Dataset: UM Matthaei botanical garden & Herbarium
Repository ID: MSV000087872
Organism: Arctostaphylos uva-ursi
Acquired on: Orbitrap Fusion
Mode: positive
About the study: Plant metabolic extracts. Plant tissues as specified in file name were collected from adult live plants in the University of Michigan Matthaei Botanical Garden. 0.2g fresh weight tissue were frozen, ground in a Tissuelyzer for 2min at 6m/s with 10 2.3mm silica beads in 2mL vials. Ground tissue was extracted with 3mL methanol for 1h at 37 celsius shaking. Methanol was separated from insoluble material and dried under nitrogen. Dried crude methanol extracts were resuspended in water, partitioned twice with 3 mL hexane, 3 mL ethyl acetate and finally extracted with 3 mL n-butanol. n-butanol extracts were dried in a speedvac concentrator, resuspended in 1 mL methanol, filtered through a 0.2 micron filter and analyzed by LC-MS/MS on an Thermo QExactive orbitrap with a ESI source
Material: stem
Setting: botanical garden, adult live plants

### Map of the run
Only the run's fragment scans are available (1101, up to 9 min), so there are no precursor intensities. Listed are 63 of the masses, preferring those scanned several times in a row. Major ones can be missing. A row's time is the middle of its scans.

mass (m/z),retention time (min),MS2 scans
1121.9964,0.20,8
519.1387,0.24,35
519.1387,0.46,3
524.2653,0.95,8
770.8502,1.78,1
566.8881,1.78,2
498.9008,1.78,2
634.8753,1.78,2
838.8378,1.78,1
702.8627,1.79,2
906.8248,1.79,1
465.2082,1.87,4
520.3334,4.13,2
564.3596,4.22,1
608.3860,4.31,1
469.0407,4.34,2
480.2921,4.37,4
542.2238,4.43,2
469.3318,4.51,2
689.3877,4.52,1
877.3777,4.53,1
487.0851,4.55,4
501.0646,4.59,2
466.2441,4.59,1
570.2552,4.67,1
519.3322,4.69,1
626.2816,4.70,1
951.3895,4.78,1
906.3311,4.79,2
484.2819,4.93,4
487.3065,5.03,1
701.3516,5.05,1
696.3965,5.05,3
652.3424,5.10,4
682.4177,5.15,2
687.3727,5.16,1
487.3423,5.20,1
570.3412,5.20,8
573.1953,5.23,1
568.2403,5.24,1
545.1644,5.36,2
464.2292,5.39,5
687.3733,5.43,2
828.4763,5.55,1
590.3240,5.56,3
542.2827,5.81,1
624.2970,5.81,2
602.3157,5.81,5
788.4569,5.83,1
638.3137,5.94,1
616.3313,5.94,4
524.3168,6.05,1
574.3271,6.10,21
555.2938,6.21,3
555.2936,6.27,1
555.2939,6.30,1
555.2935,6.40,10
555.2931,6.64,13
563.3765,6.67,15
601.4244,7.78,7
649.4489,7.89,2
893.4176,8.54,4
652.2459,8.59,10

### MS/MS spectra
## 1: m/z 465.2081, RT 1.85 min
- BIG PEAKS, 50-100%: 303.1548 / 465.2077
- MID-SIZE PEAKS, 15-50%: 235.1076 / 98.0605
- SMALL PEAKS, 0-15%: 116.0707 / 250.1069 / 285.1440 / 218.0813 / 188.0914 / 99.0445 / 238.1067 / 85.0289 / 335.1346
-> Tentatively COC1=C(NC(CCC(N)=O)COC2OC(CO)C(O)C(O)C2O)CC(O)(CO)CC1=O or a related isomer (C19H32N2O11, [M+H]+). Estimated probability 0.51.
Ranked candidates for C19H32N2O11 [M+H]+:
COC1=C(NC(CCC(N)=O)COC2OC(CO)C(O)C(O)C2O)CC(O)(CO)CC1=O: 0.26
COC1=C(NC(CCC(N)=O)COC2C(CO)OC(O)C(O)C2O)CC(O)(CO)CC1=O: 0.13
not listed: 0.61
Assigned peaks:
m/z 465.2077 C19H33N2O11+ precursor
m/z 303.1548 C13H23N2O6+
m/z 285.1440 C13H21N2O5+
m/z 250.1069 C13H16NO4+
m/z 235.1076 C12H15N2O3+
m/z 116.0707 C5H10NO2+
m/z 98.0605 C5H8NO+

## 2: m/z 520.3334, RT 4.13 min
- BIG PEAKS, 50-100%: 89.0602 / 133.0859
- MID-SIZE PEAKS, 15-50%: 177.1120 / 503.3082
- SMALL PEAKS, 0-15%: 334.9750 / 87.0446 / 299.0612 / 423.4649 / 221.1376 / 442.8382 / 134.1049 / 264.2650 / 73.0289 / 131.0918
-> C22H46O12, [M+NH4]+: undecaethylene glycol or an isomer (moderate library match). OCCOCCOCCOCCOCCOCCOCCOCCOCCOCCOCCO. Class: Organic oxygen compounds > Organooxygen compounds.
Assigned peaks:
m/z 503.3082 C22H47O12+ (loss of NH3)
m/z 221.1376 C10H21O5+
m/z 177.1120 C8H17O4+
m/z 133.0859 C6H13O3+
m/z 89.0602 C4H9O2+
m/z 87.0446 C4H7O2+

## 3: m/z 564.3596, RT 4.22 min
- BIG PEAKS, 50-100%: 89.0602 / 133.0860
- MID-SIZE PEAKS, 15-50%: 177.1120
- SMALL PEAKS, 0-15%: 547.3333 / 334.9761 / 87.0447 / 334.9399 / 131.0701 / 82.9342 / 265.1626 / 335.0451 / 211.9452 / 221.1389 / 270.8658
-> Tentative: dodecaethylene glycol (C24H50O13, [M+NH4]+), OCCOCCOCCOCCOCCOCCOCCOCCOCCOCCOCCOCCO, or a close isomer. Class: Organooxygen compounds.
Assigned peaks:
m/z 547.3333 C24H51O13+ (loss of NH3)
m/z 221.1389 C10H21O5+
m/z 177.1120 C8H17O4+
m/z 133.0860 C6H13O3+
m/z 131.0701 C6H11O3+
m/z 89.0602 C4H9O2+
m/z 87.0447 C4H7O2+

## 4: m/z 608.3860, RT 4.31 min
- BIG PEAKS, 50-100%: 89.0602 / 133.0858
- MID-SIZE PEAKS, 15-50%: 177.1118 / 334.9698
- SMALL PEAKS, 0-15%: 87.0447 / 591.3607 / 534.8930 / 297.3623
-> C26H54O14, seen as [M+NH4]+; assigned to HO-PEG13-OH, OCCOCCOCCOCCOCCOCCOCCOCCOCCOCCOCCOCCOCCO. Estimated probability 0.95. Likely class: Organooxygen compounds.
Ranked candidates for C26H54O14 [M+NH4]+:
HO-PEG13-OH, OCCOCCOCCOCCOCCOCCOCCOCCOCCOCCOCCOCCOCCO: 0.95
not listed: 0.05
Assigned peaks:
m/z 591.3607 C26H55O14+ (loss of NH3)
m/z 177.1118 C8H17O4+ (piece *CCOCCOCCOCCO)
m/z 133.0858 C6H13O3+ (piece *CCOCCOCCO)
m/z 89.0602 C4H9O2+ (piece *CCOCCO)
m/z 87.0447 C4H7O2+

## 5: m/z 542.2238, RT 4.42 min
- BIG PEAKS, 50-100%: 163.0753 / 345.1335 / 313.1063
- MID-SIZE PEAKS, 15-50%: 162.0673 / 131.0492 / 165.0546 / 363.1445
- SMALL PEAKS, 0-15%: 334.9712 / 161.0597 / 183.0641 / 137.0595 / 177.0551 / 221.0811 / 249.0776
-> Tentatively COc1cc(C2Oc3cc(CCCO)cc(OC4OC(CO)C(O)C(O)C4O)c3OC2CO)ccc1O or a related isomer (C25H32O12, [M+NH4]+). Estimated probability 0.51. Likely class: Lignan glycosides.
Ranked candidates for C25H32O12 [M+NH4]+:
COc1cc(C2Oc3cc(CCCO)cc(OC4OC(CO)C(O)C(O)C4O)c3OC2CO)ccc1O: 0.24
COc1cc(C2Oc3cc(CCCO)cc(O)c3OC2CO)ccc1OC1OC(CO)C(O)C(O)C1O: 0.04
not listed: 0.72
Assigned peaks:
m/z 363.1445 C19H23O7+
m/z 345.1335 C19H21O6+
m/z 221.0811 C12H13O4+
m/z 177.0551 C10H9O3+
m/z 165.0546 C9H9O3+
m/z 163.0753 C10H11O2+
m/z 162.0673 C10H10O2+•
m/z 161.0597 C10H9O2+
m/z 137.0595 C8H9O2+
m/z 131.0492 C9H7O+

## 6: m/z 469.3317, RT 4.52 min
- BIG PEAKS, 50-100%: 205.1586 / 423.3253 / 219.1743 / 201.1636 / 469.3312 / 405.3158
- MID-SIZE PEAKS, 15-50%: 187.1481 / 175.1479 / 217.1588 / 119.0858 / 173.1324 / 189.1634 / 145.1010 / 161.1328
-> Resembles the [M+H]+ spectrum of a known compound (C=C(C)C1CCC2(C(=O)O)CCC3(C)C(CCC4C5(C)CCC(=O)C(C)(C)C5C(O)CC43C)C12, m/z 471.3469); the precursor differs by -H2. Ion C30H45O4+, neutral C30H44O4. The scaffold is a hypothesis.
Assigned peaks:
m/z 469.3312 C30H45O4+ precursor
m/z 405.3158 C29H41O+ (loss of CH2O2 + H2O)
m/z 219.1743 C15H23O+
m/z 217.1588 C15H21O+
m/z 205.1586 C14H21O+
m/z 201.1636 C15H21+
m/z 189.1634 C14H21+
m/z 187.1481 C14H19+
m/z 175.1479 C13H19+
m/z 173.1324 C13H17+
m/z 161.1328 C12H17+
m/z 145.1010 C11H13+
m/z 119.0858 C9H11+

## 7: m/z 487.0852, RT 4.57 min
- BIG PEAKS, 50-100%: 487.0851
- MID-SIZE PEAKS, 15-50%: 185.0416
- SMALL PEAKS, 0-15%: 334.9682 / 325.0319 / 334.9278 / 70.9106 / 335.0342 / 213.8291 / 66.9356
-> Tentatively Hyperoside, O=c1c(OC2OC(CO)C(O)C(O)C2O)c(-c2ccc(O)c(O)c2)oc2cc(O)cc(O)c12 or a related isomer (C21H20O12, [M+Na]+). Estimated probability 0.69. Likely class: Flavonoids.
Ranked candidates for C21H20O12 [M+Na]+:
Hyperoside, O=c1c(OC2OC(CO)C(O)C(O)C2O)c(-c2ccc(O)c(O)c2)oc2cc(O)cc(O)c12: 0.34
Isoquercitroside, O=c1c(OC2OC(C(O)CO)C(O)C2O)c(-c2ccc(O)c(O)c2)oc2cc(O)cc(O)c12: 0.07
not listed: 0.59
Assigned peaks:
m/z 487.0851 C21H20NaO12+ precursor
m/z 325.0319 C15H10NaO7+
m/z 185.0416 C6H10NaO5+

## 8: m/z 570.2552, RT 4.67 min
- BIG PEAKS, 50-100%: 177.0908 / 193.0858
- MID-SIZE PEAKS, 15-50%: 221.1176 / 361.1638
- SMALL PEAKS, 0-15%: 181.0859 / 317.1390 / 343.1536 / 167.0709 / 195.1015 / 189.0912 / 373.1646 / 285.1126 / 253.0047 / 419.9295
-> Tentatively COc1cc(C2Oc3c(OC)cc(CCCO)cc3C2COC2OC(CO)C(O)C(O)C2O)cc(OC)c1O or a related isomer (C27H36O12, [M+NH4]+). Estimated probability 0.52. Likely class: 2-arylbenzofuran flavonoids.
Ranked candidates for C27H36O12 [M+NH4]+:
COc1cc(C2Oc3c(OC)cc(CCCO)cc3C2COC2OC(CO)C(O)C(O)C2O)cc(OC)c1O: 0.25
not listed: 0.75
Assigned peaks:
m/z 373.1646 C21H25O6+
m/z 361.1638 C20H25O6+
m/z 343.1536 C20H23O5+
m/z 317.1390 C18H21O5+
m/z 285.1126 C17H17O4+
m/z 221.1176 C13H17O3+
m/z 195.1015 C11H15O3+
m/z 193.0858 C11H13O3+
m/z 189.0912 C12H13O2+
m/z 181.0859 C10H13O3+
m/z 177.0908 C11H13O2+
m/z 167.0709 C9H11O3+

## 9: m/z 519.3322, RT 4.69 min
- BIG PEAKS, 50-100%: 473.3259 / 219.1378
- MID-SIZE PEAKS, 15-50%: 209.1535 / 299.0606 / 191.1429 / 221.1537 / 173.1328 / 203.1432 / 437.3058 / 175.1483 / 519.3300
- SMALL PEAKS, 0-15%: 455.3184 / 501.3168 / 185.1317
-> Tentatively CC1(C)CCC2(C(=O)O)CCC3(C)C(=CCC4C5(C)CC(O)C(O)C(C)(C(=O)O)C5CCC43C)C2C1O or a related isomer (C30H46O7, [M+H]+). Estimated probability 0.55.
Assigned peaks:
m/z 519.3300 C30H47O7+ precursor
m/z 473.3259 C29H45O5+ (loss of CH2O2)
m/z 455.3184 C29H43O4+ (loss of CH2O2 + H2O)
m/z 437.3058 C29H41O3+
m/z 221.1537 C14H21O2+
m/z 219.1378 C14H19O2+
m/z 209.1535 C13H21O2+
m/z 203.1432 C14H19O+
m/z 191.1429 C13H19O+
m/z 185.1317 C14H17+
m/z 175.1483 C13H19+
m/z 173.1328 C13H17+

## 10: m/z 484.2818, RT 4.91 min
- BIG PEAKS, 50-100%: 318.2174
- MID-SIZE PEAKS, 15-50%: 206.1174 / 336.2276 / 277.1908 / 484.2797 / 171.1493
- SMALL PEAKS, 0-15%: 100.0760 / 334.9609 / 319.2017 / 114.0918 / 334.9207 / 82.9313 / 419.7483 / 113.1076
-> [M+H]+ of C27H37N3O5; best candidate, uncertain: CC(=O)NCCCCN(CCCNC(=O)CCc1ccc(O)cc1)C(=O)CCc1ccc(O)cc1. Estimated probability 0.64.
Ranked candidates for C27H37N3O5 [M+H]+:
CC(=O)NCCCCN(CCCNC(=O)CCc1ccc(O)cc1)C(=O)CCc1ccc(O)cc1: 0.64
not listed: 0.36
Assigned peaks:
m/z 484.2797 C27H38N3O5+ precursor
m/z 336.2276 C18H30N3O3+
m/z 319.2017 C18H27N2O3+
m/z 318.2174 C18H28N3O2+
m/z 277.1908 C16H25N2O2+
m/z 206.1174 C12H16NO2+
m/z 171.1493 C9H19N2O+
m/z 100.0760 C5H10NO+

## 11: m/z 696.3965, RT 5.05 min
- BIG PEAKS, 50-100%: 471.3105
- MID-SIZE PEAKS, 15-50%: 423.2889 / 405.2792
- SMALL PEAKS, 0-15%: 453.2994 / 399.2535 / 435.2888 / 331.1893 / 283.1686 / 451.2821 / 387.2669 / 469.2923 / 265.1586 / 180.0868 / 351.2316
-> Ion C36H58NO12+, likely [M+NH4]+ of C36H54O12; structure open. Estimated probability 0.93.
Assigned peaks:
m/z 471.3105 C29H43O5+
m/z 453.2994 C29H41O4+
m/z 423.2889 C28H39O3+
m/z 399.2535 C25H35O4+
m/z 331.1893 C20H27O4+
m/z 283.1686 C19H23O2+

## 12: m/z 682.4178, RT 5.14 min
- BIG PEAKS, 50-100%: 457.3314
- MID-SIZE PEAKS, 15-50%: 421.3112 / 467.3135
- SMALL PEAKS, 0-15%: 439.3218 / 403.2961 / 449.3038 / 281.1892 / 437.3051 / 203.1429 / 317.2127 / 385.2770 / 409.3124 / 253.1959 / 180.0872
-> Tentatively Ilexsaponin A1, CC1CCC2(C(=O)OC3OC(CO)C(O)C(O)C3O)CCC3(C)C(=CCC4C5(C)CCC(O)C(C)(C(=O)O)C5CCC43C)C2C1(C)O or a related isomer (C36H56O11, [M+NH4]+). Estimated probability 0.58.
Assigned peaks:
m/z 457.3314 C29H45O4+
m/z 439.3218 C29H43O3+
m/z 409.3124 C28H41O2+
m/z 317.2127 C20H29O3+
m/z 281.1892 C20H25O+
m/z 253.1959 C19H25+
m/z 203.1429 C14H19O+
m/z 180.0872 C6H14NO5+

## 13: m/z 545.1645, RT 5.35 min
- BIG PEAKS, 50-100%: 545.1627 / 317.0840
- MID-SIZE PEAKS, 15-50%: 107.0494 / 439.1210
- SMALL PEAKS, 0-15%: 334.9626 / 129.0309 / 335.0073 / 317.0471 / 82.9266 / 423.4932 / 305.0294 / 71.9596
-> Ion C25H30NaO12+, likely [M+Na]+ of C25H30O12; structure open. Estimated probability 0.92.
Assigned peaks:
m/z 545.1627 C25H30NaO12+ precursor
m/z 439.1210 C18H24NaO11+
m/z 317.0840 C11H18NaO9+
m/z 317.0471 C10H14NaO10+
m/z 129.0309 C7H6NaO+
m/z 107.0494 C7H7O+

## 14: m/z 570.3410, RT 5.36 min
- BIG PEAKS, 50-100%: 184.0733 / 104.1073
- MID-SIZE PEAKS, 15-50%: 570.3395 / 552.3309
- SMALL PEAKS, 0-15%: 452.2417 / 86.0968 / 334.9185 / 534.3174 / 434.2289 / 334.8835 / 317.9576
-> Tentatively the lipid LPC 18:1;O3 (C26H52NO10P, [M+H]+). Estimated probability 0.94.
Assigned peaks:
m/z 570.3395 C26H53NO10P+ precursor
m/z 552.3309 C26H51NO9P+ (loss of H2O)
m/z 534.3174 C26H49NO8P+ (loss of 2 H2O)
m/z 452.2417 C20H39NO8P+
m/z 184.0733 C5H15NO4P+
m/z 104.1073 C5H14NO+
m/z 86.0968 C5H12N+

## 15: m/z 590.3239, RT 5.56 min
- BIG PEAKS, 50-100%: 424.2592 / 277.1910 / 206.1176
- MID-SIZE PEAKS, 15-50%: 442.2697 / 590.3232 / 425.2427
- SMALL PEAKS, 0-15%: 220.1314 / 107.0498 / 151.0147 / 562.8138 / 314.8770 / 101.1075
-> Ion C34H44N3O6+, likely [M+H]+ of C34H43N3O6; structure open. Estimated probability 0.91. Likely class: Phenols.
Ranked candidates for C34H43N3O6 [M+H]+:
O=C(CCc1ccc(O)cc1)NCCCCN(CCCNC(=O)CCc1ccc(O)cc1)C(=O)CCc1ccc(O)cc1 (in silico): 0.20
not listed: 0.80
Assigned peaks:
m/z 590.3232 C34H44N3O6+ precursor
m/z 442.2697 C25H36N3O4+
m/z 425.2427 C25H33N2O4+
m/z 424.2592 C25H34N3O3+
m/z 277.1910 C16H25N2O2+
m/z 206.1176 C12H16NO2+

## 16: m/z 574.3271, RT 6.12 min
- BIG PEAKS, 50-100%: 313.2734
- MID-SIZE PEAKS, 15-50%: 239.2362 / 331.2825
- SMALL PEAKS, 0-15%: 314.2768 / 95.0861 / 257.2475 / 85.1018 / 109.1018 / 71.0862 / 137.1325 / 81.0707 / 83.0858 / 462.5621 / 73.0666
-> Tentatively the lipid SQMG 16:0 (C25H48O11S, [M+NH4]+). Estimated probability 0.58.
Assigned peaks:
m/z 313.2734 C19H37O3+
m/z 257.2475 C16H33O2+
m/z 239.2362 C16H31O+
m/z 137.1325 C10H17+
m/z 109.1018 C8H13+
m/z 95.0861 C7H11+
m/z 85.1018 C6H13+
m/z 71.0862 C5H11+

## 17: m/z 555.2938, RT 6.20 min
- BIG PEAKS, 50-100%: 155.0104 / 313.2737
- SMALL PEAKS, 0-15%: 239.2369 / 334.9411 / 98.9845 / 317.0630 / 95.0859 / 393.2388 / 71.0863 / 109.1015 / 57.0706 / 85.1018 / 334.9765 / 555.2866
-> Tentatively the lipid LPI 16:0 (C25H49O12P, [M+H-H2O]+). Estimated probability 0.67.
Assigned peaks:
m/z 393.2388 C19H38O6P+
m/z 317.0630 C9H18O10P+
m/z 313.2737 C19H37O3+
m/z 239.2369 C16H31O+
m/z 155.0104 C3H8O5P+
m/z 109.1015 C8H13+
m/z 98.9845 H4O4P+
m/z 95.0859 C7H11+
m/z 85.1018 C6H13+
m/z 71.0863 C5H11+
m/z 57.0706 C4H9+

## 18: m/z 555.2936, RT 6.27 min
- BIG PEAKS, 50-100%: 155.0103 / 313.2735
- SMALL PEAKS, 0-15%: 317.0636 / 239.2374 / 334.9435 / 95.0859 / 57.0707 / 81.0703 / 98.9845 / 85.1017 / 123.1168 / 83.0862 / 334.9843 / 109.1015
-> Tentatively the lipid LPI 16:0 (C25H49O12P, [M+H-H2O]+). Estimated probability 0.67.
Assigned peaks:
m/z 317.0636 C9H18O10P+
m/z 313.2735 C19H37O3+
m/z 239.2374 C16H31O+
m/z 155.0103 C3H8O5P+
m/z 123.1168 C9H15+
m/z 109.1015 C8H13+
m/z 98.9845 H4O4P+
m/z 95.0859 C7H11+
m/z 85.1017 C6H13+
m/z 83.0862 C6H11+
m/z 81.0703 C6H9+
m/z 57.0707 C4H9+

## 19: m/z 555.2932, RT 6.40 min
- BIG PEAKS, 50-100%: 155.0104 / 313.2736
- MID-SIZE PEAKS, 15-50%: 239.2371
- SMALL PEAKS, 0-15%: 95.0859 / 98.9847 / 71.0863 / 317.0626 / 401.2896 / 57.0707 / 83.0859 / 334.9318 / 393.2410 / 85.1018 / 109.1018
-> Tentatively the lipid LPI 16:0 (C25H49O12P, [M+H-H2O]+). Estimated probability 0.68.
Assigned peaks:
m/z 401.2896 C22H41O6+
m/z 393.2410 C19H38O6P+
m/z 317.0626 C9H18O10P+
m/z 313.2736 C19H37O3+
m/z 239.2371 C16H31O+
m/z 155.0104 C3H8O5P+
m/z 109.1018 C8H13+
m/z 98.9847 H4O4P+
m/z 95.0859 C7H11+
m/z 85.1018 C6H13+
m/z 83.0859 C6H11+
m/z 71.0863 C5H11+
m/z 57.0707 C4H9+

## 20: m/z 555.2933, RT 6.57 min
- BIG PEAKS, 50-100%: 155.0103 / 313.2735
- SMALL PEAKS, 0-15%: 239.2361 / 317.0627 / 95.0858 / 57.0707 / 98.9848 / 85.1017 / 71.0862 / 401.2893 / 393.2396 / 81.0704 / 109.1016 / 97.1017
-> Tentatively the lipid LPI 16:0 (C25H49O12P, [M+H-H2O]+). Estimated probability 0.68.
Assigned peaks:
m/z 401.2893 C22H41O6+
m/z 393.2396 C19H38O6P+
m/z 317.0627 C9H18O10P+
m/z 313.2735 C19H37O3+
m/z 239.2361 C16H31O+
m/z 155.0103 C3H8O5P+
m/z 109.1016 C8H13+
m/z 98.9848 H4O4P+
m/z 97.1017 C7H13+
m/z 95.0858 C7H11+
m/z 85.1017 C6H13+
m/z 81.0704 C6H9+
m/z 71.0862 C5H11+
m/z 57.0707 C4H9+

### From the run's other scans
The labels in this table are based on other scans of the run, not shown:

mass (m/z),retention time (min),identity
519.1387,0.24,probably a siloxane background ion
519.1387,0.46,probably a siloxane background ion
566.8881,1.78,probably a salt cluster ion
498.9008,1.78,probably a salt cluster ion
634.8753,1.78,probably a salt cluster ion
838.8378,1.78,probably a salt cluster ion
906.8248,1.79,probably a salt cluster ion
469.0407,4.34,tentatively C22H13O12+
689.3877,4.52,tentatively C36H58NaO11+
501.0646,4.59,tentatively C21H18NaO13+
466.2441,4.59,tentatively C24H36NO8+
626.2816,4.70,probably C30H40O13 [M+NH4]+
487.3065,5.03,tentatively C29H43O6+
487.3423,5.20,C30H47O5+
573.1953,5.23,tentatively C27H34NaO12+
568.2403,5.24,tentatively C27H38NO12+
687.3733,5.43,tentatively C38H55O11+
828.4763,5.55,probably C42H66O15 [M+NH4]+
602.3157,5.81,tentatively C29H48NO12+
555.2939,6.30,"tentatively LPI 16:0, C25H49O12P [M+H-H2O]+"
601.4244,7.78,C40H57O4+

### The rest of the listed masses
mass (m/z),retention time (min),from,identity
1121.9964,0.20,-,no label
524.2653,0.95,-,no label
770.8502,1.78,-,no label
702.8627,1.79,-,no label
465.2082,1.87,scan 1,"tentatively COC1=C(NC(CCC(N)=O)COC2OC(CO)C(O)C(O)C2O)CC(O)(CO)CC1=O or an isomer, C19H32N2O11 [M+H]+"
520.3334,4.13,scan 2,"tentatively undecaethylene glycol or an isomer, C22H46O12 [M+NH4]+, usually a lab contaminant"
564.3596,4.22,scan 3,"tentatively dodecaethylene glycol or an isomer, C24H50O13 [M+NH4]+, usually a lab contaminant"
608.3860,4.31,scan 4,"HO-PEG13-OH, C26H54O14 [M+NH4]+, usually a lab contaminant"
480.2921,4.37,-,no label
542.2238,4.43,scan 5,"tentatively COc1cc(C2Oc3cc(CCCO)cc(OC4OC(CO)C(O)C(O)C4O)c3OC2CO)ccc1O or an isomer, C25H32O12 [M+NH4]+"
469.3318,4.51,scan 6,probably C30H44O4 [M+H]+
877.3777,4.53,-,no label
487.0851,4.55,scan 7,"tentatively Hyperoside or an isomer, C21H20O12 [M+Na]+"
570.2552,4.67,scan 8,"tentatively COc1cc(C2Oc3c(OC)cc(CCCO)cc3C2COC2OC(CO)C(O)C(O)C2O)cc(OC)c1O or an isomer, C27H36O12 [M+NH4]+"
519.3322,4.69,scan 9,"tentatively CC1(C)CCC2(C(=O)O)CCC3(C)C(=CCC4C5(C)CC(O)C(O)C(C)(C(=O)O)C5CCC43C)C2C1O or an isomer, C30H46O7 [M+H]+"
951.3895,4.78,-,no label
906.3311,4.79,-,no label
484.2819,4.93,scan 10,"tentatively CC(=O)NCCCCN(CCCNC(=O)CCc1ccc(O)cc1)C(=O)CCc1ccc(O)cc1, C27H37N3O5 [M+H]+"
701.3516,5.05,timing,probably [M+Na]+ of the molecule that gives 696.3965 (C36H54O12)
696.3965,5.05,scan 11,probably C36H54O12 [M+NH4]+
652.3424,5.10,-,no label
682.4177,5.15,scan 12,"tentatively Ilexsaponin A1 or an isomer, C36H56O11 [M+NH4]+"
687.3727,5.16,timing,probably [M+Na]+ of the molecule that gives 682.4177 (tentatively Ilexsaponin A1 or an isomer)
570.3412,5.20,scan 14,"tentatively LPC 18:1;O3, C26H52NO10P [M+H]+"
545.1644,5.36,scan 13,probably C25H30O12 [M+Na]+
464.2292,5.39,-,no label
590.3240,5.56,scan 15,probably C34H43N3O6 [M+H]+
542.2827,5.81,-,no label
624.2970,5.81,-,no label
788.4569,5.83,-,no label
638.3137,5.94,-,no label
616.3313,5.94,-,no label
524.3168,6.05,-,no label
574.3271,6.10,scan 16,"tentatively SQMG 16:0, C25H48O11S [M+NH4]+"
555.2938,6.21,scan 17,"tentatively LPI 16:0, C25H49O12P [M+H-H2O]+"
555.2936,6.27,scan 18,"tentatively LPI 16:0, C25H49O12P [M+H-H2O]+"
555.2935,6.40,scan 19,"tentatively LPI 16:0, C25H49O12P [M+H-H2O]+"
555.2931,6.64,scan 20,"tentatively LPI 16:0, C25H49O12P [M+H-H2O]+"
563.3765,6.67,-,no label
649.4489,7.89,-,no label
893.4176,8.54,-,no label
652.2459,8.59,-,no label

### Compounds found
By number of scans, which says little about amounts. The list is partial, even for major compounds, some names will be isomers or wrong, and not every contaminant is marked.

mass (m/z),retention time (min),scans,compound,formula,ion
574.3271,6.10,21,tentatively SQMG 16:0,C25H48O11S,[M+NH4]+
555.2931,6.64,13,tentatively LPI 16:0,C25H49O12P,[M+H-H2O]+
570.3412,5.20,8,tentatively LPC 18:1;O3,C26H52NO10P,[M+H]+
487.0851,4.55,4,tentatively Hyperoside or an isomer,C21H20O12,[M+Na]+
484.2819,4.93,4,tentatively CC(=O)NCCCCN(CCCNC(=O)CCc1ccc(O)cc1)C(=O)CCc1ccc(O)cc1,C27H37N3O5,[M+H]+
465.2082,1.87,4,tentatively COC1=C(NC(CCC(N)=O)COC2OC(CO)C(O)C(O)C2O)CC(O)(CO)CC1=O or an isomer,C19H32N2O11,[M+H]+
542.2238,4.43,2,tentatively COc1cc(C2Oc3cc(CCCO)cc(OC4OC(CO)C(O)C(O)C4O)c3OC2CO)ccc1O or an isomer,C25H32O12,[M+NH4]+
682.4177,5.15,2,tentatively Ilexsaponin A1 or an isomer,C36H56O11,[M+NH4]+
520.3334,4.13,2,"tentatively undecaethylene glycol or an isomer, usually a lab contaminant",C22H46O12,[M+NH4]+
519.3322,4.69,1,tentatively CC1(C)CCC2(C(=O)O)CCC3(C)C(=CCC4C5(C)CC(O)C(O)C(C)(C(=O)O)C5CCC43C)C2C1O or an isomer,C30H46O7,[M+H]+
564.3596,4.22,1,"tentatively dodecaethylene glycol or an isomer, usually a lab contaminant",C24H50O13,[M+NH4]+
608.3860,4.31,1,"HO-PEG13-OH, usually a lab contaminant",C26H54O14,[M+NH4]+
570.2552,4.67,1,tentatively COc1cc(C2Oc3c(OC)cc(CCCO)cc3C2COC2OC(CO)C(O)C(O)C2O)cc(OC)c1O or an isomer,C27H36O12,[M+NH4]+